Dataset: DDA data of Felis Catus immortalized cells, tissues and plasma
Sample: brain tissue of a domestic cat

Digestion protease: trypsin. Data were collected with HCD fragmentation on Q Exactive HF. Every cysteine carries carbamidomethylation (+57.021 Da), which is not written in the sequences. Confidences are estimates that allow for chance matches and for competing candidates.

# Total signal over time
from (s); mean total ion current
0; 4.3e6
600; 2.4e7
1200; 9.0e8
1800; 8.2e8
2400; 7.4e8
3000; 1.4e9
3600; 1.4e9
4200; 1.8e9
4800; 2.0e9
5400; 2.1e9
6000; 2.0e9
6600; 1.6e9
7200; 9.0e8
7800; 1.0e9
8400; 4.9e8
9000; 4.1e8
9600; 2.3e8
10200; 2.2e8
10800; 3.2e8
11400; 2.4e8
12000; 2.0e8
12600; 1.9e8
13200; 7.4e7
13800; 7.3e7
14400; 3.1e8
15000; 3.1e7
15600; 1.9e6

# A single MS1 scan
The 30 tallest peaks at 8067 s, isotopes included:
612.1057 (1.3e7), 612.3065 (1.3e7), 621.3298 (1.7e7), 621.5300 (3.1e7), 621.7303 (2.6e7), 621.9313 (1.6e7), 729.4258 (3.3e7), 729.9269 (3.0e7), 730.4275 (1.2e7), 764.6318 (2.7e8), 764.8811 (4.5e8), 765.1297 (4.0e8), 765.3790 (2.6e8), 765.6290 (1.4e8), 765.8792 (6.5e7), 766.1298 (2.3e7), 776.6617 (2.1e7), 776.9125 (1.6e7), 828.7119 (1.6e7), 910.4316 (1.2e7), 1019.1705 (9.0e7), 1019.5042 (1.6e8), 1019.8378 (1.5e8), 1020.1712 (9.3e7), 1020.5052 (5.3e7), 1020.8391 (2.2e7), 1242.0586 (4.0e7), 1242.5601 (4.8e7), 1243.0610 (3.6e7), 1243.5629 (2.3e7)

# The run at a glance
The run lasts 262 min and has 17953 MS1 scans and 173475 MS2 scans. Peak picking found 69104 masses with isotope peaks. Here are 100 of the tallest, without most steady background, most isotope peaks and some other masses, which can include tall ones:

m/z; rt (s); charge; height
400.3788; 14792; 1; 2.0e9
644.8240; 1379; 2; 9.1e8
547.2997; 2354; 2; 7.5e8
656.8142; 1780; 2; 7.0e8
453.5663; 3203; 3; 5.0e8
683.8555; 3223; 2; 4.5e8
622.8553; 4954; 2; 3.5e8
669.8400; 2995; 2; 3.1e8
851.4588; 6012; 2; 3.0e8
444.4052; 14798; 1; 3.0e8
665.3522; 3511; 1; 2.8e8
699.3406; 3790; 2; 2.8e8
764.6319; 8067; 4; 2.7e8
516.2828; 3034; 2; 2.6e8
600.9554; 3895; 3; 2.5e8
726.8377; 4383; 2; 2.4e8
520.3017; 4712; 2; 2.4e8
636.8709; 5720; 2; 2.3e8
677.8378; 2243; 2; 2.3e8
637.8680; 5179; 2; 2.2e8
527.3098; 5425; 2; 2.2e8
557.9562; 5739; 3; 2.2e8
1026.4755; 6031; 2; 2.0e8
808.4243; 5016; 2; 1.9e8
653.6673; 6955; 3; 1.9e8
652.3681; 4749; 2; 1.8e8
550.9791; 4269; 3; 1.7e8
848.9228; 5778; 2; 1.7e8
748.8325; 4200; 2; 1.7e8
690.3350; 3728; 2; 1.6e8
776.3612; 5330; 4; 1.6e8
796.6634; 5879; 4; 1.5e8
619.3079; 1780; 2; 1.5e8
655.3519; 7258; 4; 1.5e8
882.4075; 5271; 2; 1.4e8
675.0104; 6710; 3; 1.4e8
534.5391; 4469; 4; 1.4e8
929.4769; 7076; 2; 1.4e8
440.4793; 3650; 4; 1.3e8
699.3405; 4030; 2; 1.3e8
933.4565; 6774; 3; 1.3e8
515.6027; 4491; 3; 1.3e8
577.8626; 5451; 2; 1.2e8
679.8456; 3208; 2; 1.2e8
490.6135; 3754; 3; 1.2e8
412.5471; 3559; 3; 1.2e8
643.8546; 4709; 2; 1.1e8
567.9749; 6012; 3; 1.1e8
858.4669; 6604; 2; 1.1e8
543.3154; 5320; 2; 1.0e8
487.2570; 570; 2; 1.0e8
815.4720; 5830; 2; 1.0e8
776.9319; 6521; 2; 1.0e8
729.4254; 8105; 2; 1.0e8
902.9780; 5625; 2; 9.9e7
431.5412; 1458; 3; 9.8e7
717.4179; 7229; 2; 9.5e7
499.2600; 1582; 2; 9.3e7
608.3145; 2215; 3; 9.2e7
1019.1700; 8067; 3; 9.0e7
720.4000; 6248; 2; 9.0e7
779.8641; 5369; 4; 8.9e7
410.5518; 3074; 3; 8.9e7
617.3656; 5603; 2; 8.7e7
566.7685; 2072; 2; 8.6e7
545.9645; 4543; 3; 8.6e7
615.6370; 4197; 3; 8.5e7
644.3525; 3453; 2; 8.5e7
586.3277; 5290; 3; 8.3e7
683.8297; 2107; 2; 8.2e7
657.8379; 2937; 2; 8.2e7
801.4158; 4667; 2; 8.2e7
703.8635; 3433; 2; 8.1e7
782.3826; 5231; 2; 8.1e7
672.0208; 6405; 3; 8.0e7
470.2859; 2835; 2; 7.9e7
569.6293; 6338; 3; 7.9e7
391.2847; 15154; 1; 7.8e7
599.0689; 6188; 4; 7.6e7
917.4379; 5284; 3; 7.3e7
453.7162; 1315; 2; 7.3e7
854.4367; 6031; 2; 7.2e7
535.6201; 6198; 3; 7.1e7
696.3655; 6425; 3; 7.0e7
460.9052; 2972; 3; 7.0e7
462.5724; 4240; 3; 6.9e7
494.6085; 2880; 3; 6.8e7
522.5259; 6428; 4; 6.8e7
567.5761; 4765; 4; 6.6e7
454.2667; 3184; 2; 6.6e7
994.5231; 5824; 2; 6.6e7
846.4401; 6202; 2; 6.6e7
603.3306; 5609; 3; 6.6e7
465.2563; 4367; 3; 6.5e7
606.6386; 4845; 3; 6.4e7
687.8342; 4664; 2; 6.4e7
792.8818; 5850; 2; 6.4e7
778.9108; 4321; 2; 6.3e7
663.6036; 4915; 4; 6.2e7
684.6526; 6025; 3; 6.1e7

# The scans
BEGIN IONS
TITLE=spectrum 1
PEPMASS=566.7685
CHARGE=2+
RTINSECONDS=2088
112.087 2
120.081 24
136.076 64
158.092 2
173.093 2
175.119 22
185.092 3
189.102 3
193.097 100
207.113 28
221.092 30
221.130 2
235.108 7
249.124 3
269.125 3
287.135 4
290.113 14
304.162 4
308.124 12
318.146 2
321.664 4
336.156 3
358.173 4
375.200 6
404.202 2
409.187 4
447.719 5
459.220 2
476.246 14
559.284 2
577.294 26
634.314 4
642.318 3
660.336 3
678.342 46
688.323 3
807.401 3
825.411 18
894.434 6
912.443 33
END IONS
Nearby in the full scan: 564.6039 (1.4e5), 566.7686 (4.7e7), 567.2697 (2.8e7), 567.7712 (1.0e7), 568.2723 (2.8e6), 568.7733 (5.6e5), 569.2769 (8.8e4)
Possible identities:
1. GYSFTTTAER (confidence 0.99)
Source protein: Actin, cytoplasmic 1 (ACTB, A0ABI7WIJ4)
Assignments:
112.09  immonium R-NH3
120.08  immonium F
136.08  immonium Y
158.09  y1-NH3
173.09  int(TA)
175.12  y1
193.10  a2
207.11  int(SF-CO)
221.09  b2
221.13  int(FT-CO)
235.11  int(SF)
249.12  int(FT)
287.14  y2-NH3
290.11  b3-H2O
304.16  y2
308.12  b3
318.15  int(SFT-H2O)
336.16  int(SFT)
358.17  y3-NH3
375.20  y3
404.20  y7-H2O++
447.72  y8-H2O++
459.22  y4-NH3
476.25  y4
559.28  y5-H2O
577.29  y5
660.34  y6-H2O
678.34  y6
807.40  y7-H2O
825.41  y7
894.43  y8-H2O
912.44  y8

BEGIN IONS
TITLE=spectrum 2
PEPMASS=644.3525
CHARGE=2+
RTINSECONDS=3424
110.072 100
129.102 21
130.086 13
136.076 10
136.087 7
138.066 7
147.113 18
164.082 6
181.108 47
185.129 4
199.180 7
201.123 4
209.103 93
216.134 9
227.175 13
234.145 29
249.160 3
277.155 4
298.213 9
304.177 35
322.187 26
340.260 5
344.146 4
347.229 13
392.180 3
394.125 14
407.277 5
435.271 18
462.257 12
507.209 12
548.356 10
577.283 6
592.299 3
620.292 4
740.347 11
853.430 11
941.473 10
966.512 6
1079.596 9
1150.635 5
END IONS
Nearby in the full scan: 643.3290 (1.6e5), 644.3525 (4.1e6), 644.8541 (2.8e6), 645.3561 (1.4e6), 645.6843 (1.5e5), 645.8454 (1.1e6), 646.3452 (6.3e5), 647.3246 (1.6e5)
Possible identities:
1. HALIIYDDLSK (confidence 0.99)
Source protein: ATP synthase subunit alpha (ATP5F1A, A0ABI7YD11)
Assignments:
110.07  immonium H
129.10  y1-H2O
130.09  y1-NH3
136.08  immonium Y
147.11  y1
181.11  a2
185.13  int(AL)
199.18  int(LI-CO)
201.12  int(LS)
209.10  b2
216.13  y2-H2O
227.18  int(LI)
234.15  y2
249.16  int(IY-CO)
277.16  int(IY)
298.21  int(ALI)
304.18  b3-H2O
322.19  b3
340.26  int(LII)
344.15  int(DDL)
347.23  y3
392.18  int(IYD)
394.13  int(YDD)
407.28  a4
435.27  b4
462.26  y4
507.21  int(IYDD)
548.36  b5
577.28  y5
740.35  y6
853.43  y7
941.47  b8
966.51  y8
1079.60  y9
1150.64  y10

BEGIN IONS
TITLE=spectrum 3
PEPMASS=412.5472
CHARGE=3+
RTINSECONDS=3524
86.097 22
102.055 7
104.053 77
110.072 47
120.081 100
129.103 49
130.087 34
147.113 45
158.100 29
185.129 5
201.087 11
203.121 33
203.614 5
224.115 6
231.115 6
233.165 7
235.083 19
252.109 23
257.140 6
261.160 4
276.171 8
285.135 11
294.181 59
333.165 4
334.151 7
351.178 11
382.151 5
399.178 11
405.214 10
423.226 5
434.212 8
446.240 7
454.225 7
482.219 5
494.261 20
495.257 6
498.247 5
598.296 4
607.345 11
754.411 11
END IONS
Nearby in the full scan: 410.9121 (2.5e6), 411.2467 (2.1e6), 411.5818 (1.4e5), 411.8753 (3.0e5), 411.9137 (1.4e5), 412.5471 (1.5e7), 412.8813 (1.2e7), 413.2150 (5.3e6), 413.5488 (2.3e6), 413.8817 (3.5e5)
Possible identities:
1. MVNHFIAEFK (confidence 0.99)
Source protein: Heat shock protein family A (Hsp70) member 8 (HSPA8, A0ABI7YYV4)
Assignments:
86.10  immonium L/I
102.06  immonium E
104.05  immonium M
110.07  immonium H
120.08  immonium F
129.10  y1-H2O
130.09  y1-NH3
147.11  y1
185.13  int(IA)
201.09  int(AE)
203.12  a2
224.12  int(NH-CO)
231.12  b2
233.17  int(FI-CO)
252.11  int(NH)
257.14  int(HF-CO)
261.16  int(FI)
276.17  y2-H2O
285.14  int(HF)
294.18  y2
351.18  int(VNH)
399.18  int(NHF)
405.21  y3-H2O
423.23  y3
446.24  y7++
454.23  a4
482.22  b4
494.26  y4
498.25  int(VNHF)
607.35  y5
754.41  y6

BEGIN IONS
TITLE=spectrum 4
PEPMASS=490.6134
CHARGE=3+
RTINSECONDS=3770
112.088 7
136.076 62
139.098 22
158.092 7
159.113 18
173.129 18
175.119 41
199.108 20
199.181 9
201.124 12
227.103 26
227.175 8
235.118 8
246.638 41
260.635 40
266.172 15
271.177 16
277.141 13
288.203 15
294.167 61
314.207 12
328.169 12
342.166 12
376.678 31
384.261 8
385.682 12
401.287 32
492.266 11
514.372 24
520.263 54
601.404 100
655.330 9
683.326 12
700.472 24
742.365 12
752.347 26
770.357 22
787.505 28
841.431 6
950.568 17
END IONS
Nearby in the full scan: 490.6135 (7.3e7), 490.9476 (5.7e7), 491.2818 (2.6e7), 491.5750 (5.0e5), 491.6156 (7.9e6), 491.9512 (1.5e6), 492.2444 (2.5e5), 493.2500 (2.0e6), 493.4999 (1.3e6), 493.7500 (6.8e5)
Possible identities:
1. RHPEYSVSLLLR (confidence 0.99)
Source protein: Albumin (ALB, P49064)
Assignments:
112.09  immonium R-NH3
136.08  immonium Y
158.09  y1-NH3
173.13  int(SL-CO)
175.12  y1
199.11  int(PE-CO)
199.18  int(LL-CO)
201.12  int(SL)
227.10  int(PE)
227.18  int(LL)
235.12  int(HP)
260.64  b4++
266.17  a2
271.18  y2-NH3
277.14  b2-NH3
288.20  y2
294.17  b2
314.21  int(SLL)
342.17  b5++
376.68  b6-H2O++
384.26  y3-NH3
385.68  b6++
401.29  y3
492.27  a4
514.37  y4
520.26  b4
601.40  y5
655.33  a5
683.33  b5
700.47  y6
742.37  a6
752.35  b6-H2O
770.36  b6
787.51  y7
950.57  y8

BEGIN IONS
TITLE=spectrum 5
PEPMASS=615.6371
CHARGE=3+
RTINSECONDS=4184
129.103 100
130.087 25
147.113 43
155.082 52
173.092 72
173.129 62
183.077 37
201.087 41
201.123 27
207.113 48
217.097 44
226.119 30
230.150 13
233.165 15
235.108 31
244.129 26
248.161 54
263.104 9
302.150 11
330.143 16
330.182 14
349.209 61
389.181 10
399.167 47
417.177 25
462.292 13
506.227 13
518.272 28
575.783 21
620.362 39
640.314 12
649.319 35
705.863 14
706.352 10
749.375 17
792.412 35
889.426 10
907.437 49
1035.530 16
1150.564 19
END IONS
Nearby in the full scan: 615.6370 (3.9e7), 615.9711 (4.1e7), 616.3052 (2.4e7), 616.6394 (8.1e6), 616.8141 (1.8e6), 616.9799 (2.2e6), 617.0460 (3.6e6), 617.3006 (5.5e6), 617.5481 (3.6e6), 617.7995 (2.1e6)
Possible identities:
1. EAFSLFDKDGDGTITTK (confidence 0.99)
Source protein: EF-hand domain-containing protein (NFYB, A0ABI7X5G1)
Assignments:
129.10  y1-H2O
130.09  y1-NH3
147.11  y1
173.09  a2
173.13  int(SL-CO)
183.08  b2-H2O
201.09  b2
201.12  int(SL)
207.11  int(FS-CO)
217.10  int(FS-H2O)
230.15  y2-H2O
235.11  int(FS)
244.13  int(DK)
248.16  y2
263.10  int(FD)
330.14  b3-H2O
349.21  y3
417.18  b4-H2O
462.29  y4
506.23  int(FDKD)
518.27  y10++
575.78  y11++
620.36  y6
640.31  y12-H2O++
649.32  y12++
705.86  y13++
749.38  y14++
792.41  y8
889.43  y9-H2O
907.44  y9
1035.53  y10
1150.56  y11

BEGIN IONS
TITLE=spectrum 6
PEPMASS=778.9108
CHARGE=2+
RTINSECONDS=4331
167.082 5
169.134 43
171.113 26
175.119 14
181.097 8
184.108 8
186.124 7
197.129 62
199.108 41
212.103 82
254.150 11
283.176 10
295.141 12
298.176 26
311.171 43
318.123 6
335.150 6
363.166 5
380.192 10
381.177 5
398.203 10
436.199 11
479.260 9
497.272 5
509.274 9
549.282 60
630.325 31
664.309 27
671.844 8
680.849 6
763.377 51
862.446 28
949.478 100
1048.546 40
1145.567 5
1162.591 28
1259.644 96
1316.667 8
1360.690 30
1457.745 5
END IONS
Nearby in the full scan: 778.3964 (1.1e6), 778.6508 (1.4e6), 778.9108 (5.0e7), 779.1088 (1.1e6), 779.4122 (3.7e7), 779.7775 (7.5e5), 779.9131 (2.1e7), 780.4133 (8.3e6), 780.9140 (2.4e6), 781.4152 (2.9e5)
Possible identities:
1. VPTPNVSVVDLTCR (confidence 0.99)
Source protein: Glyceraldehyde-3-phosphate dehydrogenase (GAPDH, Q9N2D5)
Assignments:
169.13  a2
171.11  int(PT-CO)
175.12  y1
181.10  int(PT-H2O)
184.11  int(PN-CO)
197.13  b2
199.11  int(PT)
212.10  int(PN)
298.18  b3
311.17  int(PNV)
318.12  y2-NH3
335.15  y2
398.20  int(PNVS)
436.20  y3
497.27  int(PNVSV)
509.27  b5
549.28  y4
630.33  y11++
664.31  y5
671.84  y12-H2O++
680.85  y12++
763.38  y6
862.45  y7
949.48  y8
1048.55  y9
1145.57  y10-NH3
1162.59  y10
1259.64  y11
1360.69  y12
1457.75  y13

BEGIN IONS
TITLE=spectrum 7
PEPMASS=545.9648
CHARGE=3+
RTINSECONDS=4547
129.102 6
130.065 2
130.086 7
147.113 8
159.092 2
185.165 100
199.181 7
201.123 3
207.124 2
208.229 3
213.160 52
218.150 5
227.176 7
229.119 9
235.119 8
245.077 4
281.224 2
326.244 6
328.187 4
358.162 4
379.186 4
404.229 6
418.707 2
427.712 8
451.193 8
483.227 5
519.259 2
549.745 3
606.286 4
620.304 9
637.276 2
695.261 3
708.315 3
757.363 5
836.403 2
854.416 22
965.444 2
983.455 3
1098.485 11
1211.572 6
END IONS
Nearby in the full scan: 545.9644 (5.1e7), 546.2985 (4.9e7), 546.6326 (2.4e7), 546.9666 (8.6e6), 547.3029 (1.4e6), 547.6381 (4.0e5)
Possible identities:
1. VLLVIDEPHTDWAK (confidence 0.99)
Source protein: Synapsin-1 (SYN1, A0ABI7VZJ9)
Assignments:
129.10  y1-H2O
130.09  y1-NH3
147.11  y1
159.09  immonium W
185.17  a2
199.18  int(LL-CO)
201.12  y2-NH3
207.12  int(PH-CO)
213.16  b2
218.15  y2
227.18  int(LL)
229.12  int(ID)
235.12  int(PH)
245.08  int(DE)
326.24  b3
328.19  int(VID)
358.16  int(IDE)
379.19  y6++
404.23  y3
418.71  y7-H2O++
427.71  y7++
451.19  int(PHTD)
483.23  y8-H2O++
519.26  y4
549.75  y9++
606.29  y10++
620.30  y5
637.28  int(PHTDW)
708.32  int(PHTDWA)
757.36  y6
836.40  y7-H2O
854.42  y7
965.44  y8-H2O
983.46  y8
1098.49  y9
1211.57  y10

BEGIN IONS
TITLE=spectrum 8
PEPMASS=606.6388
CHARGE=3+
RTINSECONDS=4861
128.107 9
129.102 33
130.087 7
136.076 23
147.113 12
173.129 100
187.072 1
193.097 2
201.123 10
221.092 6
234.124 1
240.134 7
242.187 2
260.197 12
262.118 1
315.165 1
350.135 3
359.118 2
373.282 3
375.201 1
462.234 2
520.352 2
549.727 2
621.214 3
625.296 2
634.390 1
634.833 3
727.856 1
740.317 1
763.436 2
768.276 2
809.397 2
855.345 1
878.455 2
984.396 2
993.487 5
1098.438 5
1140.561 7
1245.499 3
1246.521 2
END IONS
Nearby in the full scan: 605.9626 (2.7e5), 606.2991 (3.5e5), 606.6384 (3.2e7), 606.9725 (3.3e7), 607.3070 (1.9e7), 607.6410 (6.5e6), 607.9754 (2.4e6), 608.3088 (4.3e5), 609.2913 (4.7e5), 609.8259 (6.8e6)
Possible identities:
1. SIYGEKFDDENFILK (confidence 0.99)
Source protein: Peptidyl-prolyl cis-trans isomerase A (PPIA, Q8HXS3)
Assignments:
129.10  y1-H2O
130.09  y1-NH3
136.08  immonium Y
147.11  y1
173.13  a2
187.07  int(GE)
193.10  int(YG-CO)
201.12  b2
221.09  int(YG)
234.12  int(NF-CO)
242.19  y2-H2O
260.20  y2
262.12  int(NF)
315.17  int(GEK)
350.14  int(YGE)
359.12  int(DEN)
373.28  y3
375.20  int(NFI)
462.23  int(GEKF)
520.35  y4
634.39  y5
634.83  y10++
727.86  y12++
763.44  y6
809.40  y13++
878.46  y7
993.49  y8
1140.56  y9

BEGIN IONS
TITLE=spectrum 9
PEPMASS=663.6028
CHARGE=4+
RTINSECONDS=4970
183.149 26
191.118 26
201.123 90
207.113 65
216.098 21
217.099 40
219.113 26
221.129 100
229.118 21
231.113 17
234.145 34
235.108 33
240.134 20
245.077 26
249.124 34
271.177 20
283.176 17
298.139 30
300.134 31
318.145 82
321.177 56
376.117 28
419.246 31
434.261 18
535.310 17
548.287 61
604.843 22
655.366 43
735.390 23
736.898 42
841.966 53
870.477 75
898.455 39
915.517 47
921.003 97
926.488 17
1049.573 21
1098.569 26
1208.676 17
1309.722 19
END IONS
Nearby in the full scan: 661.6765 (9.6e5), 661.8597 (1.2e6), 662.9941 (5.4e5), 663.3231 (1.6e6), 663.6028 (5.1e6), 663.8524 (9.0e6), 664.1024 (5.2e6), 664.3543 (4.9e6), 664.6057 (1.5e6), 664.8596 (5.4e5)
Possible identities:
1. FSTFAGSITGPLYTHRPPSVTISSK (confidence 0.99)
Source protein: Neurofilament medium polypeptide (NEFM, A0ABI7YX24)
Assignments:
191.12  int(FA-CO)
201.12  int(SI)
207.11  a2
216.10  int(AGS)
217.10  b2-H2O
219.11  int(FA)
221.13  int(TF-CO)
231.11  int(TF-H2O)
234.15  y2
235.11  b2
249.12  int(TF)
318.15  b3-H2O
321.18  y3
434.26  y4
535.31  y5
604.84  y11++
655.37  y12++
736.90  y13++
841.97  y15++
870.48  y16++
915.52  y9
921.00  y17++
1049.57  y20++
1208.68  y11
1309.72  y12

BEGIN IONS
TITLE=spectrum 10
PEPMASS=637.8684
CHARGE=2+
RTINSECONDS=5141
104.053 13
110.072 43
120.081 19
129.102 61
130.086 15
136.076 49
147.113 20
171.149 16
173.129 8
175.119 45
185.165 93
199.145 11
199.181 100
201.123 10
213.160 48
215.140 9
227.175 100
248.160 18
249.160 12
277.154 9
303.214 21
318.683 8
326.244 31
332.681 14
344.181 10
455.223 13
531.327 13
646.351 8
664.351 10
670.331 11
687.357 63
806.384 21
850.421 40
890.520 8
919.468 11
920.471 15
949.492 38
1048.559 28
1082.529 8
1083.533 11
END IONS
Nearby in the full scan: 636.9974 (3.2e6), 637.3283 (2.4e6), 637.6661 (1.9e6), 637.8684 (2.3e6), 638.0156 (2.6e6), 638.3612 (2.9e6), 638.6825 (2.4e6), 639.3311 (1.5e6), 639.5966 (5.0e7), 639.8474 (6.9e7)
Possible identities:
1. LLVVYPWTQR (confidence 0.99)
Source protein: Hemoglobin subunit beta-A/B (HBB, P07412) (or a close relative)
Assignments:
136.08  immonium Y
171.15  int(VV-CO)
175.12  y1
199.15  int(VV)
199.18  a2
227.18  b2
326.24  b3
344.18  y5++
670.33  y5-NH3
687.36  y5
850.42  y6
949.49  y7
1048.56  y8
Likely co-fragmented peptide: VILLDGSEYICDVEKR (3+, m/z 637.00): b2 213.16, y2 303.21, y4 531.33, y5 646.35, y6 806.38, y7 919.47, y8 1082.53

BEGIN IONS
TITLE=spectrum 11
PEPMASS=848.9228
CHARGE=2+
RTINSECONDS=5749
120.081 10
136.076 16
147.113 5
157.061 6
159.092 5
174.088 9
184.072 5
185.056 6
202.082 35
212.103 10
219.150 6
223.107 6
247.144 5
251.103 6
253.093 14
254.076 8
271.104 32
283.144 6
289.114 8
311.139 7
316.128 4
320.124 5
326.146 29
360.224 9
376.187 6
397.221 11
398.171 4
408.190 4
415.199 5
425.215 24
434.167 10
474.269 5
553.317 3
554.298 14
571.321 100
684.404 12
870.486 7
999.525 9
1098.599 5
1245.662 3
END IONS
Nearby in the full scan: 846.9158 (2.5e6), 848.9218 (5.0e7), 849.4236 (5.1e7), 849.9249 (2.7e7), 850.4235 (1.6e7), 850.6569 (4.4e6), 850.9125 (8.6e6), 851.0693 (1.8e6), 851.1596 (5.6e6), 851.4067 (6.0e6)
Possible identities:
1. NSSYFVEWIPNNVK (confidence 0.99)
Source protein: Tubulin beta chain (TUBB2B, M3WL14)
Assignments:
120.08  immonium F
136.08  immonium Y
147.11  y1
159.09  immonium W
174.09  a2
184.07  b2-H2O
185.06  b2-NH3
202.08  b2
212.10  int(PN)
219.15  int(FV-CO)
223.11  int(SY-CO)
247.14  int(FV)
251.10  int(SY)
271.10  b3-H2O
283.14  int(YF-CO)
289.11  b3
311.14  int(YF)
316.13  int(EW)
326.15  int(PNN)
360.22  y3
376.19  int(FVE)
397.22  int(WIP)
398.17  int(SYF)
415.20  int(VEW)
425.22  int(PNNV)
434.17  b4-H2O
474.27  y4
554.30  y5-NH3
571.32  y5
684.40  y6
870.49  y7
999.53  y8
1098.60  y9
1245.66  y10

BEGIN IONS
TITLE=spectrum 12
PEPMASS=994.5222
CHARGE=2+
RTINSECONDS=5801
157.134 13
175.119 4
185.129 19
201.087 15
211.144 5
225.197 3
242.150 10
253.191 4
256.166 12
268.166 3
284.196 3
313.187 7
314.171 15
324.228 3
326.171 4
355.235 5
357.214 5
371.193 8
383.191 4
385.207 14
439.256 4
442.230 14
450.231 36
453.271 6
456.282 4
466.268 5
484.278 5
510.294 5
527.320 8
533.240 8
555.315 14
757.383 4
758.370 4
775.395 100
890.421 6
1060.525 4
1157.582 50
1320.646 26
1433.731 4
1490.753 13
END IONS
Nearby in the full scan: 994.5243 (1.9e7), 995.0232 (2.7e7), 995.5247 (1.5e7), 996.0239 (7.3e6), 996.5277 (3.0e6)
Possible identities:
1. AIAELGIYPAVDPLDSTSR (confidence 0.99)
Source protein: ATP synthase subunit beta (ATP5F1B, A0ABI7XJT4)
Assignments:
157.13  a2
175.12  y1
185.13  b2
201.09  int(AE)
211.14  int(PL)
256.17  b3
268.17  int(PAV)
284.20  int(LGI)
314.17  int(IAE)
326.17  int(DPL)
357.21  a4
371.19  int(AELG)
383.19  int(PAVD)
385.21  b4
450.23  y4
527.32  a6
555.32  b6
757.38  y7-H2O
758.37  y7-NH3
775.40  y7
890.42  y8
1060.53  y10
1157.58  y11
1320.65  y12
1433.73  y13
1490.75  y14

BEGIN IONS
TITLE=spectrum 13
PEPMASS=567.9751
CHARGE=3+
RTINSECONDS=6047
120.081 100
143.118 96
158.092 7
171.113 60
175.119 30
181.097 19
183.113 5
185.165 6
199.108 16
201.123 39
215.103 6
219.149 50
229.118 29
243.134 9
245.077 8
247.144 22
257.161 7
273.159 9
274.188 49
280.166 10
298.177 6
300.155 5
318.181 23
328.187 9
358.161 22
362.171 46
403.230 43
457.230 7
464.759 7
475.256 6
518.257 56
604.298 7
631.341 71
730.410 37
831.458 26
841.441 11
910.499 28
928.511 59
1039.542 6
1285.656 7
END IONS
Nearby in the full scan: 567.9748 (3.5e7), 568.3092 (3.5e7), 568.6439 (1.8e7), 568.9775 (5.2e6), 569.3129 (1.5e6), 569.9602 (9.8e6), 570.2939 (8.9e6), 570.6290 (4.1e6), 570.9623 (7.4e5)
Possible identities:
1. AVFVDLEPTVIDEVR (confidence 0.99)
Source protein: a variant or close relative of Tubulin alpha chain (TUBA4A, A0ABI8A487)
Assignments:
120.08  immonium F
143.12  a2
158.09  y1-NH3
171.11  b2
175.12  y1
181.10  int(PT-H2O)
183.11  int(TV-H2O)
199.11  int(PT)
201.12  int(TV)
215.10  int(VD)
219.15  int(VF-CO)
229.12  int(DL)
243.13  int(LE)
245.08  int(DE)
247.14  int(VF)
257.16  y2-NH3
274.19  y2
280.17  int(PTV-H2O)
298.18  int(PTV)
318.18  b3
328.19  int(VDL)
358.16  int(DLE)
362.17  int(FVD)
403.23  y3
457.23  int(VDLE)
464.76  y8++
475.26  int(FVDL)
518.26  y4
631.34  y5
730.41  y6
831.46  y7
910.50  y8-H2O
928.51  y8
1039.54  y9-H2O
1285.66  y11

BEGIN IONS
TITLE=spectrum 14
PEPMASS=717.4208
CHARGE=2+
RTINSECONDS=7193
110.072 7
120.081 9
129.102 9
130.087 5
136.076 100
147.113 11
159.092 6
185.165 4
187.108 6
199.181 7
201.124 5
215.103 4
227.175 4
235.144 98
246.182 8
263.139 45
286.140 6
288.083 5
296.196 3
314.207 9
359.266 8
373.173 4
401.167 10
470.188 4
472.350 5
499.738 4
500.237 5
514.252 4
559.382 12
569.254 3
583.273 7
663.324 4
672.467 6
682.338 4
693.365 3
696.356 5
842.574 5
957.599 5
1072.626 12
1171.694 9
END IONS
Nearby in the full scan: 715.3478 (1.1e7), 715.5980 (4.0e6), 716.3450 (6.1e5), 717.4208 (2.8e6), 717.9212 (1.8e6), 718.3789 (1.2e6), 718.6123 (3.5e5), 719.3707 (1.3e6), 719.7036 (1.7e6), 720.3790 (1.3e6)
Possible identities:
1. VYVDDGLISLLVK (confidence 0.99)
Source protein: Pyruvate kinase PKM (PKM, P11979)
Assignments:
129.10  y1-H2O
130.09  y1-NH3
136.08  immonium Y
147.11  y1
187.11  int(VD-CO)
199.18  int(LI-CO)
201.12  int(IS)
215.10  int(VD)
227.18  int(LI)
235.14  a2
246.18  y2
263.14  b2
286.14  int(DGL)
288.08  int(DDG)
296.20  int(LIS-H2O)
314.21  int(LIS)
359.27  y3
401.17  int(DDGL)
472.35  y4
559.38  y5
672.47  y6
842.57  y8
957.60  y9
1072.63  y10
1171.69  y11

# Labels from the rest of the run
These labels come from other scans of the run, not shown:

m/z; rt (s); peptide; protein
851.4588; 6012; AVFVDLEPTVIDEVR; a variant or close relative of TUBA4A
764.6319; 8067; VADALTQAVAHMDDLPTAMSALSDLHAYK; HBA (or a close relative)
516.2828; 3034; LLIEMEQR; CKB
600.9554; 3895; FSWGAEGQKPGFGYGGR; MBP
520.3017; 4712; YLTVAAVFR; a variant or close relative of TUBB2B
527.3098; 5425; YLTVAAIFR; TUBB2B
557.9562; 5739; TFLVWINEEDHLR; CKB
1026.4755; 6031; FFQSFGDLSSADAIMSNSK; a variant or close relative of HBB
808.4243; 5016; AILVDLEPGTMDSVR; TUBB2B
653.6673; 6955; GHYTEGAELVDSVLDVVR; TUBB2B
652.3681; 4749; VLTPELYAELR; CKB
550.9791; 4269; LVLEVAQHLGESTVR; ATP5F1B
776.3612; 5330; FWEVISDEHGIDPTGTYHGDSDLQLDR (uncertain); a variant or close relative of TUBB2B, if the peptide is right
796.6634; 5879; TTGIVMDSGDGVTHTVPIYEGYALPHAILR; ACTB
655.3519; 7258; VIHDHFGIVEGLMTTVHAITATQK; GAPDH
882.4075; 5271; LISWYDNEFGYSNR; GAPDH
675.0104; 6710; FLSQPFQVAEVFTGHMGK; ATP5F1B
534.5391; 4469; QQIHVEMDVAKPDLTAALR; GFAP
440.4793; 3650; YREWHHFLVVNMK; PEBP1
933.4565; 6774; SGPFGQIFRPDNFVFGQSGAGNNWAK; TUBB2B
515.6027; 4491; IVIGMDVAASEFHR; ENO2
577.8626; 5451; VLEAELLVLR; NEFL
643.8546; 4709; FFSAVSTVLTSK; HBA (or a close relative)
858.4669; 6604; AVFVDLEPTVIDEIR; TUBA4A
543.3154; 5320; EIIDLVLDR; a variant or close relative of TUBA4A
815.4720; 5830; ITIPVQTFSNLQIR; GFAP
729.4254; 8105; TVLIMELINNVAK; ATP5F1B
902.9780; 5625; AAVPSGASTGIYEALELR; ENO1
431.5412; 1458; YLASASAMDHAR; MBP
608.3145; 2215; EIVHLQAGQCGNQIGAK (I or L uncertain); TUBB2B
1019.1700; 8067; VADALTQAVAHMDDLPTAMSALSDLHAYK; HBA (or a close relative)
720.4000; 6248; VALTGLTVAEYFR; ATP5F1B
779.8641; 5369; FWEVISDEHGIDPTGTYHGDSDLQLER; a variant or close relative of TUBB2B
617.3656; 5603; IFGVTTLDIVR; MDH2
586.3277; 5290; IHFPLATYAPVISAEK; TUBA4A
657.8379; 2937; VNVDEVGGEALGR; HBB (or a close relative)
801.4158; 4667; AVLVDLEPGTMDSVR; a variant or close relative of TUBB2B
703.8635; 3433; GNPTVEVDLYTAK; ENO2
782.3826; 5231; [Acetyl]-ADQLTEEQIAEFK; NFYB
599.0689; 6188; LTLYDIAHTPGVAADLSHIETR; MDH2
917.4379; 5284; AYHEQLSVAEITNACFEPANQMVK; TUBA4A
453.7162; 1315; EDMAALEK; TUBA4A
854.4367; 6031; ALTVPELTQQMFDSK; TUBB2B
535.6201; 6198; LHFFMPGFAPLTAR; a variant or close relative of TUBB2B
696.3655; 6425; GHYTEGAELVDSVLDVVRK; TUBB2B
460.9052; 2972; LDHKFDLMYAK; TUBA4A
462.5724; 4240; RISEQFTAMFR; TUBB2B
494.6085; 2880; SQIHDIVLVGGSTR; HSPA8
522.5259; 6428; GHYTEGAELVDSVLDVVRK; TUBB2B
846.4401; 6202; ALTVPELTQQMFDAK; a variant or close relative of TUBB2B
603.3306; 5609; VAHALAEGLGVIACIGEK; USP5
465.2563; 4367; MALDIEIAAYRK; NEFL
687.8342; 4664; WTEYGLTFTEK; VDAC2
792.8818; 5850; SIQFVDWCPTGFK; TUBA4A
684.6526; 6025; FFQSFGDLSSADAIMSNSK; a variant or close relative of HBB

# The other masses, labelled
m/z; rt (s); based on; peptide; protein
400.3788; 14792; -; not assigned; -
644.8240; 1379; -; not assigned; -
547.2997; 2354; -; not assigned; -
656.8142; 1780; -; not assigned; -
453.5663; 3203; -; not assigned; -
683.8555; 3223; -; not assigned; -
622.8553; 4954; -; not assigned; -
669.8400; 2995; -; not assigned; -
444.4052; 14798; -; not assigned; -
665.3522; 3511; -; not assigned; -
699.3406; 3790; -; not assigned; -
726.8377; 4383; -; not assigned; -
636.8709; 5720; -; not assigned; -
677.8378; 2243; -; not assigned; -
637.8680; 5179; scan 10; LLVVYPWTQR; HBB (or a close relative)
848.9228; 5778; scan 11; NSSYFVEWIPNNVK; TUBB2B
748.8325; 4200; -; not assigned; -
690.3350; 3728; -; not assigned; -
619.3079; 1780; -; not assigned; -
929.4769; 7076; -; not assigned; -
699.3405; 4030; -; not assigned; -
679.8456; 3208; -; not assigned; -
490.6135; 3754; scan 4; RHPEYSVSLLLR; ALB
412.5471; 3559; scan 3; MVNHFIAEFK; HSPA8
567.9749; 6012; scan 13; AVFVDLEPTVIDEVR; a variant or close relative of TUBA4A
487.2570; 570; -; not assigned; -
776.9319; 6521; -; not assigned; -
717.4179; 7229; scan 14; VYVDDGLISLLVK; PKM
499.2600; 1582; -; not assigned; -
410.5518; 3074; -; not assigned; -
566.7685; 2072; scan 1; GYSFTTTAER; ACTB
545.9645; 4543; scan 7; VLLVIDEPHTDWAK; SYN1
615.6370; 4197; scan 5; EAFSLFDKDGDGTITTK; NFYB
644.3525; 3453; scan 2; HALIIYDDLSK; ATP5F1A
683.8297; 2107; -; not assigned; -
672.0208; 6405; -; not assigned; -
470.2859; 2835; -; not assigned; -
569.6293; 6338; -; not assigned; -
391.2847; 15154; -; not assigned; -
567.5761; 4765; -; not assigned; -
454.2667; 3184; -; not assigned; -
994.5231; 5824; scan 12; AIAELGIYPAVDPLDSTSR; ATP5F1B
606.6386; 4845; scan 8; SIYGEKFDDENFILK; PPIA
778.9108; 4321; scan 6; VPTPNVSVVDLTCR; GAPDH
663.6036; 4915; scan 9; FSTFAGSITGPLYTHRPPSVTISSK; NEFM

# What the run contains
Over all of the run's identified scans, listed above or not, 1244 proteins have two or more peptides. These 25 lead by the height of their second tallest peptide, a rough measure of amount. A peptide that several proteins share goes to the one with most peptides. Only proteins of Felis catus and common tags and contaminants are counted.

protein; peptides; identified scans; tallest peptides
Tubulin beta chain (TUBB2B, M3WL14); 67; 403; 3.4e8 2.4e8 2.2e8
Creatine kinase B-type (CKB, A0ABI7XBY7); 24; 557; 2.6e8 2.2e8 1.8e8
Hemoglobin subunit beta-A/B (HBB, P07412); 20; 125; 2.2e8 2.2e8 2.0e8
Glyceraldehyde-3-phosphate dehydrogenase (GAPDH, Q9N2D5); 26; 369; 5.0e8 1.8e8 1.5e8
Hemoglobin subunit alpha (HBA, P07405); 12; 45; 2.7e8 1.5e8 1.1e8
ATP synthase subunit beta (ATP5F1B, A0ABI7XJT4); 28; 326; 1.7e8 1.4e8 1.0e8
Dihydropyrimidinase-related protein 2 (DPYSL2, A0ABI7XY36); 36; 442; 1.9e8 1.3e8 8.3e7
Tubulin alpha chain (TUBA4A, A0ABI8A487); 47; 714; 3.0e8 1.1e8 1.0e8
Glial fibrillary acidic protein (GFAP, A0ABI7WV05); 39; 300; 1.4e8 1.0e8 5.6e7
Actin, cytoplasmic 1 (ACTB, A0ABI7WIJ4); 30; 275; 1.5e8 9.9e7 8.6e7
Myelin basic protein (MBP, A0ABI7VTS4); 10; 41; 2.5e8 9.8e7 8.1e7
ATP synthase subunit alpha (ATP5F1A, A0ABI7YD11); 27; 261; 1.1e8 8.5e7 6.1e7
phosphopyruvate hydratase (ENO2, A0ABI7YLD6); 23; 254; 1.3e8 8.1e7 5.2e7
EF-hand domain-containing protein (NFYB, A0ABI7X5G1); 12; 43; 8.5e7 8.1e7 3.9e7
Malate dehydrogenase, mitochondrial (MDH2, K0J107); 18; 56; 8.7e7 7.6e7 5.1e7
Heat shock protein family A (Hsp70) member 8 (HSPA8, A0ABI7YYV4); 37; 181; 1.2e8 6.8e7 5.8e7
Neurofilament light polypeptide (NEFL, A0ABI7YWN3); 32; 276; 1.2e8 6.5e7 4.0e7
Peptidyl-prolyl cis-trans isomerase A (PPIA, Q8HXS3); 15; 114; 1.0e8 6.4e7 3.3e7
Triosephosphate isomerase (USP5, A0ABI7XRR2); 28; 84; 6.6e7 6.3e7 4.9e7
Non-selective voltage-gated ion channel VDAC1 (VDAC2, A0ABI8A0Q6); 21; 142; 6.4e7 6.0e7 4.8e7
Fructose-bisphosphate aldolase (ALDOA, A0ABI7ZTN8); 21; 89; 1.1e8 5.6e7 5.6e7
ADF-H domain-containing protein (MANF, A0ABI7ZQ15); 15; 63; 5.6e7 5.2e7 3.1e7
Neurofilament medium polypeptide (NEFM, A0ABI7YX24); 25; 69; 6.2e7 5.0e7 4.3e7
phosphopyruvate hydratase (ENO1, A0ABI8AHC4); 32; 528; 9.9e7 4.9e7 4.0e7
Ubiquitin carboxyl-terminal hydrolase (UCHL1, A0ABI7ZPN9); 16; 71; 4.8e7 4.5e7 3.3e7